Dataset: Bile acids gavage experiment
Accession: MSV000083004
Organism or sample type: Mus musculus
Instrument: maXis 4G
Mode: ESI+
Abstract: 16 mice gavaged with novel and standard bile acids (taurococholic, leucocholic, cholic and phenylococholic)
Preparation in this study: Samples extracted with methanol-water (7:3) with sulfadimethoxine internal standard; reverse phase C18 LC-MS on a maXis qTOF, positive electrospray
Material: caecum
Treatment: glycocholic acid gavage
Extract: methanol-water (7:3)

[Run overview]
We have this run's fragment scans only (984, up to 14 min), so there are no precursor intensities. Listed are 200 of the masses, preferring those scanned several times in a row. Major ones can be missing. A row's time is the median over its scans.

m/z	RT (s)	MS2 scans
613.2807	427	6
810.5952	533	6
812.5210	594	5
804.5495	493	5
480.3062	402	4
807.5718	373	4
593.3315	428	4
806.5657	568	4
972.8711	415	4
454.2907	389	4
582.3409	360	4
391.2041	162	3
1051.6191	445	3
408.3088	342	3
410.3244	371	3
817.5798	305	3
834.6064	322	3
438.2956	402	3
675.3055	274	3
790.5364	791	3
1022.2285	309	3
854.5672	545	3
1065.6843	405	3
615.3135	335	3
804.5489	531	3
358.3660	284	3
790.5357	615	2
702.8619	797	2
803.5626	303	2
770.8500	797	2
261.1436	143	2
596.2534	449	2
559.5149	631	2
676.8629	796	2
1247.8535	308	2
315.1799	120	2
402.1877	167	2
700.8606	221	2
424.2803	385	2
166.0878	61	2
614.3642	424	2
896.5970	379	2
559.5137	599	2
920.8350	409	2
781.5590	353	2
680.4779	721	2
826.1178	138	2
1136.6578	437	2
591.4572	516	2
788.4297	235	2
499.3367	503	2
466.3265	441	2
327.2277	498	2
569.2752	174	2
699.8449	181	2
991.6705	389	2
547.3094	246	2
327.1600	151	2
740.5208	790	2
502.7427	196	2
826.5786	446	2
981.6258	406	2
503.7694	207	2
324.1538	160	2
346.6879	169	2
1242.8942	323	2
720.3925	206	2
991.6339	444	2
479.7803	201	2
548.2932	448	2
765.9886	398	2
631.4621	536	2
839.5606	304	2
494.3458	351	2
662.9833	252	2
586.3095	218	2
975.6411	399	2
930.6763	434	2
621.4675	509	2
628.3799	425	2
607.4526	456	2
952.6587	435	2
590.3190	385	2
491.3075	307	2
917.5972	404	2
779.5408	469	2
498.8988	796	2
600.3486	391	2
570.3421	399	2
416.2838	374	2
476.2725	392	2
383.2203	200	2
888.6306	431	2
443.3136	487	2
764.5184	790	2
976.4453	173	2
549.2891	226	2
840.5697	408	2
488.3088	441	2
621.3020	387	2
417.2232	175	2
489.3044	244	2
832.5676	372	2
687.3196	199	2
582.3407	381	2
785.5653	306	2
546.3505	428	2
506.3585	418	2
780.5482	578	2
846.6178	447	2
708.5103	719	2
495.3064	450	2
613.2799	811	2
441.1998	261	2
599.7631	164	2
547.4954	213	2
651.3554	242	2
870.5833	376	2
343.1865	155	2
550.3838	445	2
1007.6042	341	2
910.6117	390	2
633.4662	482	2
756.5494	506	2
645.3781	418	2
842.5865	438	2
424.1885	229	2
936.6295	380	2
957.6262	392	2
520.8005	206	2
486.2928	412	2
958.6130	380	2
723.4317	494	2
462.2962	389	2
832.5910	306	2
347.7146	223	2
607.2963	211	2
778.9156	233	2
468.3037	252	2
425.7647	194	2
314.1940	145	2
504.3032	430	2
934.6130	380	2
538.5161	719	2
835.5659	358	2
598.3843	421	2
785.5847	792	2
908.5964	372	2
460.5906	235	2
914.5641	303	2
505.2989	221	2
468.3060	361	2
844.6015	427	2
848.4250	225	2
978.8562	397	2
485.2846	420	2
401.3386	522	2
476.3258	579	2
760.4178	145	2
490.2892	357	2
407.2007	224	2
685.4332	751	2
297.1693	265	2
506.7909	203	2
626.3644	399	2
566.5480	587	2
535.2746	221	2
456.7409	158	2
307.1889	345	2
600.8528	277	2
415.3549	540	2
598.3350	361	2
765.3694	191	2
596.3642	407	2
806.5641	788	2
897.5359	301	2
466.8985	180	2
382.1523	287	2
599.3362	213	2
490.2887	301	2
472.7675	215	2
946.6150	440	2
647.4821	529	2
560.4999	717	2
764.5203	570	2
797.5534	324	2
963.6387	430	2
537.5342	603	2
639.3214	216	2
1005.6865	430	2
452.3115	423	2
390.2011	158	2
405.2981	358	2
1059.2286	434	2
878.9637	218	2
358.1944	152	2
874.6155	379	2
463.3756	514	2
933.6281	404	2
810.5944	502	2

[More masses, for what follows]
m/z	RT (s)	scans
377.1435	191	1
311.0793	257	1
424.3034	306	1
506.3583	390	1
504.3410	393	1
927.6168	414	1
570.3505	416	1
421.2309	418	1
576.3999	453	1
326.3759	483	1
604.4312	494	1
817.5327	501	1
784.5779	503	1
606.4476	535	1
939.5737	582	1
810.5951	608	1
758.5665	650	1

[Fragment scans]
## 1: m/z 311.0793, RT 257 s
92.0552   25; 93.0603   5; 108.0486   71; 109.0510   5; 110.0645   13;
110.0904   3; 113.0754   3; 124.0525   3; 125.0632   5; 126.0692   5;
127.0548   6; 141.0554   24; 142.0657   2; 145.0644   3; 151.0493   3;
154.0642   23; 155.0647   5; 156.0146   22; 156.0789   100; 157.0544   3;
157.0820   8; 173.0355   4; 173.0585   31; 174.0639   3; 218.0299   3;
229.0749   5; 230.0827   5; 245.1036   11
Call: Likely Sulfadimethoxine, COc1cc(NS(=O)(=O)c2ccc(N)cc2)nc(OC)n1 (C12H14N4O4S, [M+H]+). Class: Benzene and substituted derivatives.
Structure candidates for C12H14N4O4S [M+H]+, most likely first:
Sulfadimethoxine, COc1cc(NS(=O)(=O)c2ccc(N)cc2)nc(OC)n1 (78%)
Sulfadoxine, COc1ncnc(NS(=O)(=O)c2ccc(N)cc2)c1OC (8%)
sulphamoprine, COc1cc(OC)nc(NS(=O)(=O)c2ccc(N)cc2)n1 (7%)
not listed (7%)
Peaks:
245.1036: C12H13N4O2+
229.0749: C8H13N4O2S+
173.0585: C9H7N3O+•
141.0554: C7H9O3+
127.0548: C10H7+
108.0486: C3H10NOS+

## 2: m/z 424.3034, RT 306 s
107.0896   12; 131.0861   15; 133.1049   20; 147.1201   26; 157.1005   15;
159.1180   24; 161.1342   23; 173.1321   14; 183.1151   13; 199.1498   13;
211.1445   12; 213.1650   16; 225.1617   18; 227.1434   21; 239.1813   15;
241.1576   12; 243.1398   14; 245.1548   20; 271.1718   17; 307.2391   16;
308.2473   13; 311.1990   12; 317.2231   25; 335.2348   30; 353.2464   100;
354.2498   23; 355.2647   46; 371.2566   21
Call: Tentatively 3-alpha-7-beta-12-keto, CC(CCC(=O)O)C1CCC2C3C(O)CC4CC(O)CCC4(C)C3CC(=O)C12C or a related isomer (C24H38O5, [M+NH4]+).

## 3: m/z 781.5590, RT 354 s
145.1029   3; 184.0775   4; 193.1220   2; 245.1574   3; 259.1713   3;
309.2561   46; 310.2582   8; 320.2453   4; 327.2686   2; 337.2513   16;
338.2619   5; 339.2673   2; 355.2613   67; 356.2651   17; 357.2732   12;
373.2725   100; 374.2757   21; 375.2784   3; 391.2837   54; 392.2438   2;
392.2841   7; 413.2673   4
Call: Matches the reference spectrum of 12-Ketolithocholic acid. Formula C24H38O4, ion [2M+H]+, structure C(CC(C)C1CCC2C3CCC4CC(O)CCC4(C)C3CC(=O)C12C)C(=O)O. No standard was run, so an isomer is possible. Belongs to Lipids and lipid-like molecules > Steroids and steroid derivatives.
Peaks:
391.2837: C24H39O4+
373.2725: C24H37O3+
337.2513: C24H33O+
327.2686: C23H35O+
193.1220: C12H17O2+

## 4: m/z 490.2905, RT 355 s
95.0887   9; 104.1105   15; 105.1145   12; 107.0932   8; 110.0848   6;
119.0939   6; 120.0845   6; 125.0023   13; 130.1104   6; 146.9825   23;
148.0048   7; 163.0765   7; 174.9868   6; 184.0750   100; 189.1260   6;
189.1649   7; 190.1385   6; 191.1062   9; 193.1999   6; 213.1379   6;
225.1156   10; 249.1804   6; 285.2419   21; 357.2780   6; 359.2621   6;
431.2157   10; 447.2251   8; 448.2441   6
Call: Tentatively the lipid LPC 16:3 (C24H44NO7P, [M+H]+).
Peaks:
285.2419: C17H33O3+
225.1156: C15H15NO+•
191.1062: C12H15O2+
189.1649: C14H21+
184.0750: C12H10NO+
163.0765: C10H11O2+

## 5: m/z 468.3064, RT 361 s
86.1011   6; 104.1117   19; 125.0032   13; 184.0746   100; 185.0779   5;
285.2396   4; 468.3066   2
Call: LPC 14:0, C22H46NO7P, [M+H]+ (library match). Class: lysophosphatidylcholine.
Peaks:
468.3066: C22H47NO7P+ precursor
184.0746: C5H15NO4P+

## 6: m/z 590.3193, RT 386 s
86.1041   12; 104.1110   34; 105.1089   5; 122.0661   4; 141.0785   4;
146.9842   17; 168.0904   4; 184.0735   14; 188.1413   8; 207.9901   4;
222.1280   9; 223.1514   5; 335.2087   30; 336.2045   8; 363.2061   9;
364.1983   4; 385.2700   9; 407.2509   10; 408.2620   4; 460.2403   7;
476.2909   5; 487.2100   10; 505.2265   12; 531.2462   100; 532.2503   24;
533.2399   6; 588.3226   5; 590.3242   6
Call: Probably LPC 22:6, C30H50NO7P, as [M+Na]+.
Peaks:
531.2462: C27H41NaO7P+
363.2061: C19H33NaO3P+
222.1280: C16H16N+
188.1413: C11H19NNa+
146.9842: C4H4O4P+

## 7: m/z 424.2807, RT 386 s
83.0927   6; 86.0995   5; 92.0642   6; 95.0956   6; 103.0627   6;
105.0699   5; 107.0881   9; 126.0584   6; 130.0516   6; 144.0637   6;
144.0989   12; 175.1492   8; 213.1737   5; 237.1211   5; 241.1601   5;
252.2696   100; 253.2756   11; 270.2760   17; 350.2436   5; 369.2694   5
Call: Tentatively the lipid LPE O-15:1 (C20H42NO6P, [M+H]+). This scan alone may not settle the call.
Peaks:
252.2696: C17H34N+
175.1492: C13H19+
105.0699: C8H9+

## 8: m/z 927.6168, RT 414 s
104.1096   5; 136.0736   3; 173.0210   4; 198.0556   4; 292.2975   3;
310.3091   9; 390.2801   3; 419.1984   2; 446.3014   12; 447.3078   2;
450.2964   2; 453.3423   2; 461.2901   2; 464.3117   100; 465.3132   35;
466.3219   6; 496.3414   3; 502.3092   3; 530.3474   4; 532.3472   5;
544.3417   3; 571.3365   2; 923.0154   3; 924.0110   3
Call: Tentatively the lipid LPE O-18:2 (C23H46NO6P, [2M+H]+). This ion alone may not settle the call.
Peaks:
532.3472: C27H50NO9+
446.3014: C23H45NO5P+
198.0556: C12H8NO2+
173.0210: C3H10O6P+

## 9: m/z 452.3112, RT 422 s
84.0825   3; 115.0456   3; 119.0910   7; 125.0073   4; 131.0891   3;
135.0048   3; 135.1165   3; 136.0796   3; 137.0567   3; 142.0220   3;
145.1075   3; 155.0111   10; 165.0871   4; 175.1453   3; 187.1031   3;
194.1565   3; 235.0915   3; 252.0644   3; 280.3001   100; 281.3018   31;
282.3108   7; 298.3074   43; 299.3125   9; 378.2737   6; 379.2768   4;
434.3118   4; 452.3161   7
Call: Tentatively the lipid LPE O-17:1 (C22H46NO6P, [M+H]+). This scan alone may not settle the call.
Peaks:
452.3161: C22H47NO6P+ precursor
280.3001: C19H38N+
155.0111: C3H8O5P+

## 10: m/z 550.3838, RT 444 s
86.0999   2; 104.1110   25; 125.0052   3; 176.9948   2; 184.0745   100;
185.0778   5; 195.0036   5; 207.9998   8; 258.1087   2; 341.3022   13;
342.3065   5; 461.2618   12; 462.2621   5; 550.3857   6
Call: Lipid LPC 20:1 (C28H56NO7P, [M+H]+); chains and positions are not fixed.
Peaks:
550.3857: C28H57NO7P+ precursor
207.9998: C5H7NO6P+
184.0745: C5H15NO4P+

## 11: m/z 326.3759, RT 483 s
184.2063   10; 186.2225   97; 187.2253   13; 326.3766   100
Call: Didecyl-dimethylammonium, CCCCCCCCCC[N+](C)(C)CCCCCCCCCC or a close isomer (C22H48N, [M]+).
Peaks:
326.3766: C22H48N+ precursor
186.2225: C12H28N+
184.2063: C12H26N+

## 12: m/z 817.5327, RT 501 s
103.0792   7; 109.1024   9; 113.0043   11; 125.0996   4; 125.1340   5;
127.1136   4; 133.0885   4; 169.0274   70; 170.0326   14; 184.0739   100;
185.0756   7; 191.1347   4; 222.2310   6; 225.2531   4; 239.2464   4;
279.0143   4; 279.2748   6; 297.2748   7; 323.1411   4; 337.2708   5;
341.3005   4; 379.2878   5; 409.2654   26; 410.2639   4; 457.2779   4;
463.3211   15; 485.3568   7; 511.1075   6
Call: Probably PC 34:5;O3, C42H74NO11P, as [M+NH4]+. This scan alone may not settle the call.
Peaks:
485.3568: C26H49N2O6+
337.2708: C16H37N2O5+
184.0739: C5H15NO4P+

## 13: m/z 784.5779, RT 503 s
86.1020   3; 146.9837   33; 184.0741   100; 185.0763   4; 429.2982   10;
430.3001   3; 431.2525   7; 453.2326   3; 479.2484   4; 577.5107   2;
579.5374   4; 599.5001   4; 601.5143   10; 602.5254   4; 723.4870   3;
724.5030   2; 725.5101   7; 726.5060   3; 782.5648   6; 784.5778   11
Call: Lipid PC 36:3 (C44H82NO8P, [M+H]+); chains and positions are not fixed.
Peaks:
784.5778: C44H83NO8P+ precursor
725.5101: C41H74O8P+
429.2982: C20H46O7P+
184.0741: C5H15NO4P+
146.9837: C4H4O4P+

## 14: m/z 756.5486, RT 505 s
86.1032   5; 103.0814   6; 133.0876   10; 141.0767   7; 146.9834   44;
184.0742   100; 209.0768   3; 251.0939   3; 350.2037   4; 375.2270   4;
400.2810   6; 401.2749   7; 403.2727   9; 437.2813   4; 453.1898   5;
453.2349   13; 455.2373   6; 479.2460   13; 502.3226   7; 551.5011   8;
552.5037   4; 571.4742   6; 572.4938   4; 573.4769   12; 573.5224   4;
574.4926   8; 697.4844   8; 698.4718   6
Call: Probably PC 34:3, C42H78NO8P, as [M+H]+.
Peaks:
697.4844: C39H70O8P+
573.4769: C36H63NO4+•
571.4742: C37H63O4+
400.2810: C18H43NO6P+
184.0742: C5H15NO4P+
146.9834: C4H4O4P+

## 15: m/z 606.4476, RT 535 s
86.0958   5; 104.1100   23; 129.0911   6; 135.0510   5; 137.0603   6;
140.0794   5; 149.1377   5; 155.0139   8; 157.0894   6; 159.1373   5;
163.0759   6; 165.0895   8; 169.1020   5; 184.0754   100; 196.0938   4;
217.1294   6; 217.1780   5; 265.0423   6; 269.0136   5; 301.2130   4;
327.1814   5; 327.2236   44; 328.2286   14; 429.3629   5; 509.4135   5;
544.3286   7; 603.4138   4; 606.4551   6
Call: Probably PC O-24:1, C32H64NO7P, as [M+H]+.
Peaks:
606.4551: C32H65NO7P+ precursor
509.4135: C31H58O3P+
184.0754: C12H10NO+
169.1020: C13H13+
163.0759: C10H11O2+
159.1373: C9H19O2+
137.0603: C8H9O2+
129.0911: C7H13O2+
86.0958: C5H12N+

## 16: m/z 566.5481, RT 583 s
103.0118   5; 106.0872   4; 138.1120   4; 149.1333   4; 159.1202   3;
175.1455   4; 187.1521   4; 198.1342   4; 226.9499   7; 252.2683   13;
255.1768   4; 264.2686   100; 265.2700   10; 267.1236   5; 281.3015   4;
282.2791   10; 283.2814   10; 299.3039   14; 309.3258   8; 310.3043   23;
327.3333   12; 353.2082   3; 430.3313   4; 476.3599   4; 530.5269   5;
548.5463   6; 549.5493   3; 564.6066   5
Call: ceramide; Cer 18:1;O2/18:0; C36H71NO3; [M+H]+.
Peaks:
282.2791: C18H36NO+
264.2686: C18H34N+
252.2683: C17H34N+

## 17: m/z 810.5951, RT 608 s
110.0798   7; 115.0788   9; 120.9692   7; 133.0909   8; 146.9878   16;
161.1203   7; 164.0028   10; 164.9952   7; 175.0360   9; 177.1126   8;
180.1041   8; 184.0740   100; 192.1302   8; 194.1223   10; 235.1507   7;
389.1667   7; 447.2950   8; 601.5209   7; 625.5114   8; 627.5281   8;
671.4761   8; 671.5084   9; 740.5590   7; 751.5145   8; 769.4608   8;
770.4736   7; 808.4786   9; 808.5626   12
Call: PC 38:4, C46H84NO8P, [M+H]+; phosphatidylcholine by its class-specific fragments.
Peaks:
740.5590: C42H79NO7P+
601.5209: C39H69O4+
184.0740: C5H15NO4P+
175.0360: C3H12O6P+
164.9952: C4H6O5P+
120.9692: C2H2O4P+

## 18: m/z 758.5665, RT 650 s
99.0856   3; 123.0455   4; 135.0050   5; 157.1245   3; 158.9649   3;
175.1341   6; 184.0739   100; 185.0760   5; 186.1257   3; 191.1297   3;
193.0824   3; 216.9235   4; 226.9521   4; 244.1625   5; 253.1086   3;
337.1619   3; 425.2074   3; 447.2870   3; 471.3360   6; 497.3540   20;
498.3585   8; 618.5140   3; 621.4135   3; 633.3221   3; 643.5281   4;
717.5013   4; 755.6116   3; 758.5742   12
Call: [M+H]+ of PC 34:2, C42H80NO8P (rule-based lipid annotation).
Peaks:
758.5742: C42H81NO8P+ precursor
184.0739: C5H15NO4P+
175.1341: C9H19O3+

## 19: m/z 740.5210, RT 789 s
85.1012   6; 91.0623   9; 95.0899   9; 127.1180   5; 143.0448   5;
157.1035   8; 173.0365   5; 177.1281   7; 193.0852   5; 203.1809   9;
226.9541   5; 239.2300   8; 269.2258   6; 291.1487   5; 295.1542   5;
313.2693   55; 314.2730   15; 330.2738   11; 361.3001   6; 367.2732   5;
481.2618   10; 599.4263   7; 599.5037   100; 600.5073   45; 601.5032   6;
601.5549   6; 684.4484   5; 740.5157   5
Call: Level 3: PE 36:4 | C41H74NO8P | [M+H]+.
Peaks:
740.5157: C41H75NO8P+ precursor
601.5549: C40H73O3+
599.5037: C39H67O4+
295.1542: C16H23O5+
269.2258: C20H29+
177.1281: C12H17O+
173.0365: C7H10O3P+
85.1012: C6H13+

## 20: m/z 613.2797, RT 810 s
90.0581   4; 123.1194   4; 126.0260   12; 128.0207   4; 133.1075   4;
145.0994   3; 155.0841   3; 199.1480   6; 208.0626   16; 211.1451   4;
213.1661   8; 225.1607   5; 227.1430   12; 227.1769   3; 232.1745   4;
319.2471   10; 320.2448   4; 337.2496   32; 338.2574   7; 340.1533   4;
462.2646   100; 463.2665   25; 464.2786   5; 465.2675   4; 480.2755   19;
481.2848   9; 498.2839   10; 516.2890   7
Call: Tentatively 3-Sulfocholyltaurine, CC(CCC(=O)NCCS(=O)(=O)O)C1CCC2C3C(O)CC4CC(OS(=O)(=O)O)CCC4(C)C3CC(O)C12C or a related isomer (C26H45NO10S2, [M+NH4]+). Class: Steroids and steroid derivatives.
Structure candidates for C26H45NO10S2 [M+NH4]+, most likely first:
3-Sulfocholyltaurine, CC(CCC(=O)NCCS(=O)(=O)O)C1CCC2C3C(O)CC4CC(OS(=O)(=O)O)CCC4(C)C3CC(O)C12C (14%)
CC(CCC(=O)NCCS(=O)(=O)O)C1CCC2C3C(OS(=O)(=O)O)CC4CC(O)CCC4(C)C3CC(O)C12C (14%)
CC(CCC(=O)NCCS(=O)(=O)O)C1CCC2C3C(O)CC4CC(O)CCC4(C)C3CC(OS(=O)(=O)O)C12C (in silico) (3%)
not listed (69%)
Peaks:
481.2848: C23H45O8S+
337.2496: C19H33N2O3+
227.1430: C16H19O+
225.1607: C12H21N2O2+
211.1451: C11H19N2O2+
208.0626: C13H8N2O+•
199.1480: C15H19+

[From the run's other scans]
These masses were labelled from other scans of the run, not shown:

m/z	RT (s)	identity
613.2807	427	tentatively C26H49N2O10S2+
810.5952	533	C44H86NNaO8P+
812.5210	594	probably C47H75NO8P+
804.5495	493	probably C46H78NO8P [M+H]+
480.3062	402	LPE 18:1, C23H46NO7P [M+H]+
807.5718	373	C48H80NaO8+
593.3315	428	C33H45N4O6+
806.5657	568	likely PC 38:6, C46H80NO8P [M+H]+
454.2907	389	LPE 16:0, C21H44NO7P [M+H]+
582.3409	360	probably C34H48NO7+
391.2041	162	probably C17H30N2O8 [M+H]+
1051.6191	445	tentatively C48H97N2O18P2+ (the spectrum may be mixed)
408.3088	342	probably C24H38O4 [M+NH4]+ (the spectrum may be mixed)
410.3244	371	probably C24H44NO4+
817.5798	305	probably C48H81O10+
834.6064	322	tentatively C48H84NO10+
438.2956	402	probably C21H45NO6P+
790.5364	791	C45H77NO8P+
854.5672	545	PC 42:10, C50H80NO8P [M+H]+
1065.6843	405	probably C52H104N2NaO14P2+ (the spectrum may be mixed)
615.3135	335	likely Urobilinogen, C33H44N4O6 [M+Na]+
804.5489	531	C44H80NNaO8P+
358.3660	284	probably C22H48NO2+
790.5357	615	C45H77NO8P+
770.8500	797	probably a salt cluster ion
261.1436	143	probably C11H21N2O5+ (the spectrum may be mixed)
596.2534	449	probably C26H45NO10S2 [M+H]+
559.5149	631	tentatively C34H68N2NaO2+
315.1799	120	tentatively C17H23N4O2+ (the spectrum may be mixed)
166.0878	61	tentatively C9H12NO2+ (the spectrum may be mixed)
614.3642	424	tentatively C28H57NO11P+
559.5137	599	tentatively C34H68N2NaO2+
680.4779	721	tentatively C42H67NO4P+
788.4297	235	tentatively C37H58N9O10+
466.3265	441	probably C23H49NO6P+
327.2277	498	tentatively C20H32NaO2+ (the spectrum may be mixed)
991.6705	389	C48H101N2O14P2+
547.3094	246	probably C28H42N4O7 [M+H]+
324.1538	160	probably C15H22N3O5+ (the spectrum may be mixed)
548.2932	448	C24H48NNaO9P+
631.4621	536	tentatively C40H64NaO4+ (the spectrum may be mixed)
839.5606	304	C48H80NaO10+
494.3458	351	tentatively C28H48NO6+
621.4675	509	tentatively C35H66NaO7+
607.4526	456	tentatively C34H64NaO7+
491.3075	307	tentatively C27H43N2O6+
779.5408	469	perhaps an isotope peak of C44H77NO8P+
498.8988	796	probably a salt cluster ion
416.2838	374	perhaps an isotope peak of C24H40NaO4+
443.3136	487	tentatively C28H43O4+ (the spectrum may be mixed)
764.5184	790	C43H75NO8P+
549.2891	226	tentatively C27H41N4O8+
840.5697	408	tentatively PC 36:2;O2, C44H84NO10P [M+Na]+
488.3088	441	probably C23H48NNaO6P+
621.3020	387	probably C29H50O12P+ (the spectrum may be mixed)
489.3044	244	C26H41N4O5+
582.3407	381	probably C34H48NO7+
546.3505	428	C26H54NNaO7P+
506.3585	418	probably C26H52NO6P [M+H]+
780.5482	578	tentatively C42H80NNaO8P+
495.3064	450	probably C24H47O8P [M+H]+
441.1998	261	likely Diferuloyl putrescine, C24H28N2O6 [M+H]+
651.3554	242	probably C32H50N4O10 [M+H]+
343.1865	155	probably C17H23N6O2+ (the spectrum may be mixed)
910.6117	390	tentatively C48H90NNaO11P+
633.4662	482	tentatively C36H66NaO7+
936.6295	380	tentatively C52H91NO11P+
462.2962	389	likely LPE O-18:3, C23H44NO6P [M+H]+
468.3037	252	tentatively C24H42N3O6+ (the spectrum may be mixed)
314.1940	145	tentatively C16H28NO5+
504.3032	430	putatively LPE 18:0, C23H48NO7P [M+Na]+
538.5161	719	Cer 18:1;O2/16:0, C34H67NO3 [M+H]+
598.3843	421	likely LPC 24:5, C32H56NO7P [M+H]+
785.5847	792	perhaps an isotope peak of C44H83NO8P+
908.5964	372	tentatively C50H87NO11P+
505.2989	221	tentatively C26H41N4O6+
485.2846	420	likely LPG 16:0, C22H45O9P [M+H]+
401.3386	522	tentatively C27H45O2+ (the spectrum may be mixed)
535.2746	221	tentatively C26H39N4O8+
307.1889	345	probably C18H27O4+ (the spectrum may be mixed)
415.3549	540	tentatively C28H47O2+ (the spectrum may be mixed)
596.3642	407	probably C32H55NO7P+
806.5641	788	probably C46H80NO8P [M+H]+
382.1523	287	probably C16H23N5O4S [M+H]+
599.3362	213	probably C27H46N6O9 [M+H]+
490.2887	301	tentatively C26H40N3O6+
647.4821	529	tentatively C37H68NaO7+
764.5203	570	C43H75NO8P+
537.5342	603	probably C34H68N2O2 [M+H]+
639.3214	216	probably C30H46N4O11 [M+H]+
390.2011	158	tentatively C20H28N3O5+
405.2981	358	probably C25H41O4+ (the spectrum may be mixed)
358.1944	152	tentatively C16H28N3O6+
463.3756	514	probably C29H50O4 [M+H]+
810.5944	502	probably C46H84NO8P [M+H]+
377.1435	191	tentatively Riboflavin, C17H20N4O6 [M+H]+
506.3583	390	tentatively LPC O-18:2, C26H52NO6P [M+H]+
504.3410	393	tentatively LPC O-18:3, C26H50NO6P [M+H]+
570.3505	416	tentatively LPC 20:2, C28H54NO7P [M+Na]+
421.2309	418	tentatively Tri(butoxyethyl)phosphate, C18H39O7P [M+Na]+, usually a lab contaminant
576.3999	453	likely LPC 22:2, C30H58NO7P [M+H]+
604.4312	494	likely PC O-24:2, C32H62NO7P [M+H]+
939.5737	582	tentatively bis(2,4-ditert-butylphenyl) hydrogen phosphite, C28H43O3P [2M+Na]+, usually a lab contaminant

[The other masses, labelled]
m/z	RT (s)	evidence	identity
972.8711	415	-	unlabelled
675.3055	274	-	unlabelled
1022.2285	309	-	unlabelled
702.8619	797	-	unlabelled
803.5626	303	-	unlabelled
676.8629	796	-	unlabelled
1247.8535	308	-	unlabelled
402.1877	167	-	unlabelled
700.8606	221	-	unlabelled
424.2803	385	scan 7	tentatively LPE O-15:1, C20H42NO6P [M+H]+
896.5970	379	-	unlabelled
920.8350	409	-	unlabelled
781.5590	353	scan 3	putatively 12-Ketolithocholic acid, C24H38O4 [2M+H]+
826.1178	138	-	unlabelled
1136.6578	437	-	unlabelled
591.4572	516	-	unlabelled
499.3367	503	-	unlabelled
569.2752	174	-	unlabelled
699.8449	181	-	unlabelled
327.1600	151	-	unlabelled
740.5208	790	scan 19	PE 36:4, C41H74NO8P [M+H]+
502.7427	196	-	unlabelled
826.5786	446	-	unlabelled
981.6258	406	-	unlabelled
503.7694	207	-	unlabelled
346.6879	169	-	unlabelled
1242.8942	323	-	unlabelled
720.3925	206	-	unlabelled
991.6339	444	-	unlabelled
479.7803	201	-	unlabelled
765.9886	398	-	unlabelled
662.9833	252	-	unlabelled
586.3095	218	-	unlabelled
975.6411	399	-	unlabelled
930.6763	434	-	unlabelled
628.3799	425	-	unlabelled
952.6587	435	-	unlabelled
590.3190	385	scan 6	likely LPC 22:6, C30H50NO7P [M+Na]+
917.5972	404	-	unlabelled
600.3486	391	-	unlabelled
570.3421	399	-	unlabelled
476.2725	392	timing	probably [M+Na]+ of the molecule that gives 454.2907 (LPE 16:0)
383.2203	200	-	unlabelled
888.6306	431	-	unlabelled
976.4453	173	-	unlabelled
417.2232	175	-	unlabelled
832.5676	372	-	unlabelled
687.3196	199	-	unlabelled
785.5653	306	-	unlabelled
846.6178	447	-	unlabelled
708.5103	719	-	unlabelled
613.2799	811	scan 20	tentatively 3-Sulfocholyltaurine or an isomer, C26H45NO10S2 [M+NH4]+
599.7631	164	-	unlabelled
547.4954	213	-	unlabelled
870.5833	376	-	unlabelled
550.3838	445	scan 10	LPC 20:1, C28H56NO7P [M+H]+
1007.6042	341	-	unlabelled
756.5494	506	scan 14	likely PC 34:3, C42H78NO8P [M+H]+
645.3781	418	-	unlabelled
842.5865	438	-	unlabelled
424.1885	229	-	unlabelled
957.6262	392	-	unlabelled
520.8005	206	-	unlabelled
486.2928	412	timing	probably [M+Na]+ of the molecule that gives 927.6168 (tentatively LPE O-18:2)
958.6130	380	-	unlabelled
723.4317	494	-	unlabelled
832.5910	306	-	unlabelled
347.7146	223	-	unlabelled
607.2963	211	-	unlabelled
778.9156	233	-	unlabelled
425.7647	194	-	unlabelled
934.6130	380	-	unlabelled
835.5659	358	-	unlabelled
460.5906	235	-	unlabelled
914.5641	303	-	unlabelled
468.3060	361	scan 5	putatively LPC 14:0, C22H46NO7P [M+H]+
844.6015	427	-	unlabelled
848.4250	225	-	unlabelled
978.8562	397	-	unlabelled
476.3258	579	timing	probably [M+NH4]+ of the molecule that gives 939.5737 (C28H43O3P), usually a lab contaminant
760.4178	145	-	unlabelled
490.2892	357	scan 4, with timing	tentatively LPC 16:3, C24H44NO7P [M+H]+, though it may just be [M+Na]+ of the molecule that gives 468.3060 (putatively LPC 14:0)
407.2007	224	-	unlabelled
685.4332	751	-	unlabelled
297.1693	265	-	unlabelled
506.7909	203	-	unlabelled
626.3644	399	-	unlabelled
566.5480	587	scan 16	Cer 18:1;O2/18:0, C36H71NO3 [M+H]+
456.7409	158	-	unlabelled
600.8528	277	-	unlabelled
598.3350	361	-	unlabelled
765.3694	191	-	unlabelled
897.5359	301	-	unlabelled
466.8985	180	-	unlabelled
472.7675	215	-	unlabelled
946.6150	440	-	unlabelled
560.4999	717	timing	probably [M+Na]+ of the molecule that gives 538.5161 (Cer 18:1;O2/16:0)
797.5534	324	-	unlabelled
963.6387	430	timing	probably [2M+H]+ of the molecule that gives 504.3032 (putatively LPE 18:0)
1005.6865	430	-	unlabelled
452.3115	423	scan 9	tentatively LPE O-17:1, C22H46NO6P [M+H]+
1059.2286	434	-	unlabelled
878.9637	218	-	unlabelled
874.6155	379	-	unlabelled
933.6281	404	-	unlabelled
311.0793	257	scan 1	likely Sulfadimethoxine, C12H14N4O4S [M+H]+, often an added standard
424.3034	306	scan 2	tentatively 3-alpha-7-beta-12-keto or an isomer, C24H38O5 [M+NH4]+
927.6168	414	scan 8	tentatively LPE O-18:2, C23H46NO6P [2M+H]+
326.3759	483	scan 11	Didecyl-dimethylammonium or an isomer, C22H48N [M]+, usually a lab contaminant
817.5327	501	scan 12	likely PC 34:5;O3, C42H74NO11P [M+NH4]+
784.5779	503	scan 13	PC 36:3, C44H82NO8P [M+H]+
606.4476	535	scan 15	likely PC O-24:1, C32H64NO7P [M+H]+
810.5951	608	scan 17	PC 38:4, C46H84NO8P [M+H]+
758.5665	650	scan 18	PC 34:2, C42H80NO8P [M+H]+

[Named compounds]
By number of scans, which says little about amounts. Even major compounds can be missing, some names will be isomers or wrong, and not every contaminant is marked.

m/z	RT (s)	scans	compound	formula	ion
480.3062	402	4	LPE 18:1	C23H46NO7P	[M+H]+
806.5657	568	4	likely PC 38:6	C46H80NO8P	[M+H]+
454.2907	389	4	LPE 16:0	C21H44NO7P	[M+H]+
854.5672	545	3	PC 42:10	C50H80NO8P	[M+H]+
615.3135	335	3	likely Urobilinogen	C33H44N4O6	[M+Na]+
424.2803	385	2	tentatively LPE O-15:1	C20H42NO6P	[M+H]+
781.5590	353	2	putatively 12-Ketolithocholic acid	C24H38O4	[2M+H]+
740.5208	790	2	PE 36:4	C41H74NO8P	[M+H]+
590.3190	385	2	likely LPC 22:6	C30H50NO7P	[M+Na]+
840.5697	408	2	tentatively PC 36:2;O2	C44H84NO10P	[M+Na]+
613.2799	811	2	tentatively 3-Sulfocholyltaurine or an isomer	C26H45NO10S2	[M+NH4]+
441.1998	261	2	likely Diferuloyl putrescine	C24H28N2O6	[M+H]+
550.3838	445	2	LPC 20:1	C28H56NO7P	[M+H]+
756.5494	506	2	likely PC 34:3	C42H78NO8P	[M+H]+
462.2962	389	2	likely LPE O-18:3	C23H44NO6P	[M+H]+
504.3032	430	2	putatively LPE 18:0	C23H48NO7P	[M+Na]+
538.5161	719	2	Cer 18:1;O2/16:0	C34H67NO3	[M+H]+
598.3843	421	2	likely LPC 24:5	C32H56NO7P	[M+H]+
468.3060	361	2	putatively LPC 14:0	C22H46NO7P	[M+H]+
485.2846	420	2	likely LPG 16:0	C22H45O9P	[M+H]+
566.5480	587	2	Cer 18:1;O2/18:0	C36H71NO3	[M+H]+
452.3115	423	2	tentatively LPE O-17:1	C22H46NO6P	[M+H]+
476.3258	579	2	tentatively bis(2,4-ditert-butylphenyl) hydrogen phosphite, usually a lab contaminant	C28H43O3P	probably [M+NH4]+
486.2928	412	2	tentatively LPE O-18:2	C23H46NO6P	probably [M+Na]+
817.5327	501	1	likely PC 34:5;O3	C42H74NO11P	[M+NH4]+
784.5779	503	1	PC 36:3	C44H82NO8P	[M+H]+
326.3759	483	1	Didecyl-dimethylammonium or an isomer, usually a lab contaminant	C22H48N	[M]+
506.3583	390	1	tentatively LPC O-18:2	C26H52NO6P	[M+H]+
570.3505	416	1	tentatively LPC 20:2	C28H54NO7P	[M+Na]+
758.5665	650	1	PC 34:2	C42H80NO8P	[M+H]+
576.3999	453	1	likely LPC 22:2	C30H58NO7P	[M+H]+
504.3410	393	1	tentatively LPC O-18:3	C26H50NO6P	[M+H]+
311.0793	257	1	likely Sulfadimethoxine, often an added standard	C12H14N4O4S	[M+H]+
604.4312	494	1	likely PC O-24:2	C32H62NO7P	[M+H]+
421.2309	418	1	tentatively Tri(butoxyethyl)phosphate, usually a lab contaminant	C18H39O7P	[M+Na]+
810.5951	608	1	PC 38:4	C46H84NO8P	[M+H]+
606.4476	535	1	likely PC O-24:1	C32H64NO7P	[M+H]+
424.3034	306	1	tentatively 3-alpha-7-beta-12-keto or an isomer	C24H38O5	[M+NH4]+
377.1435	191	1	tentatively Riboflavin	C17H20N4O6	[M+H]+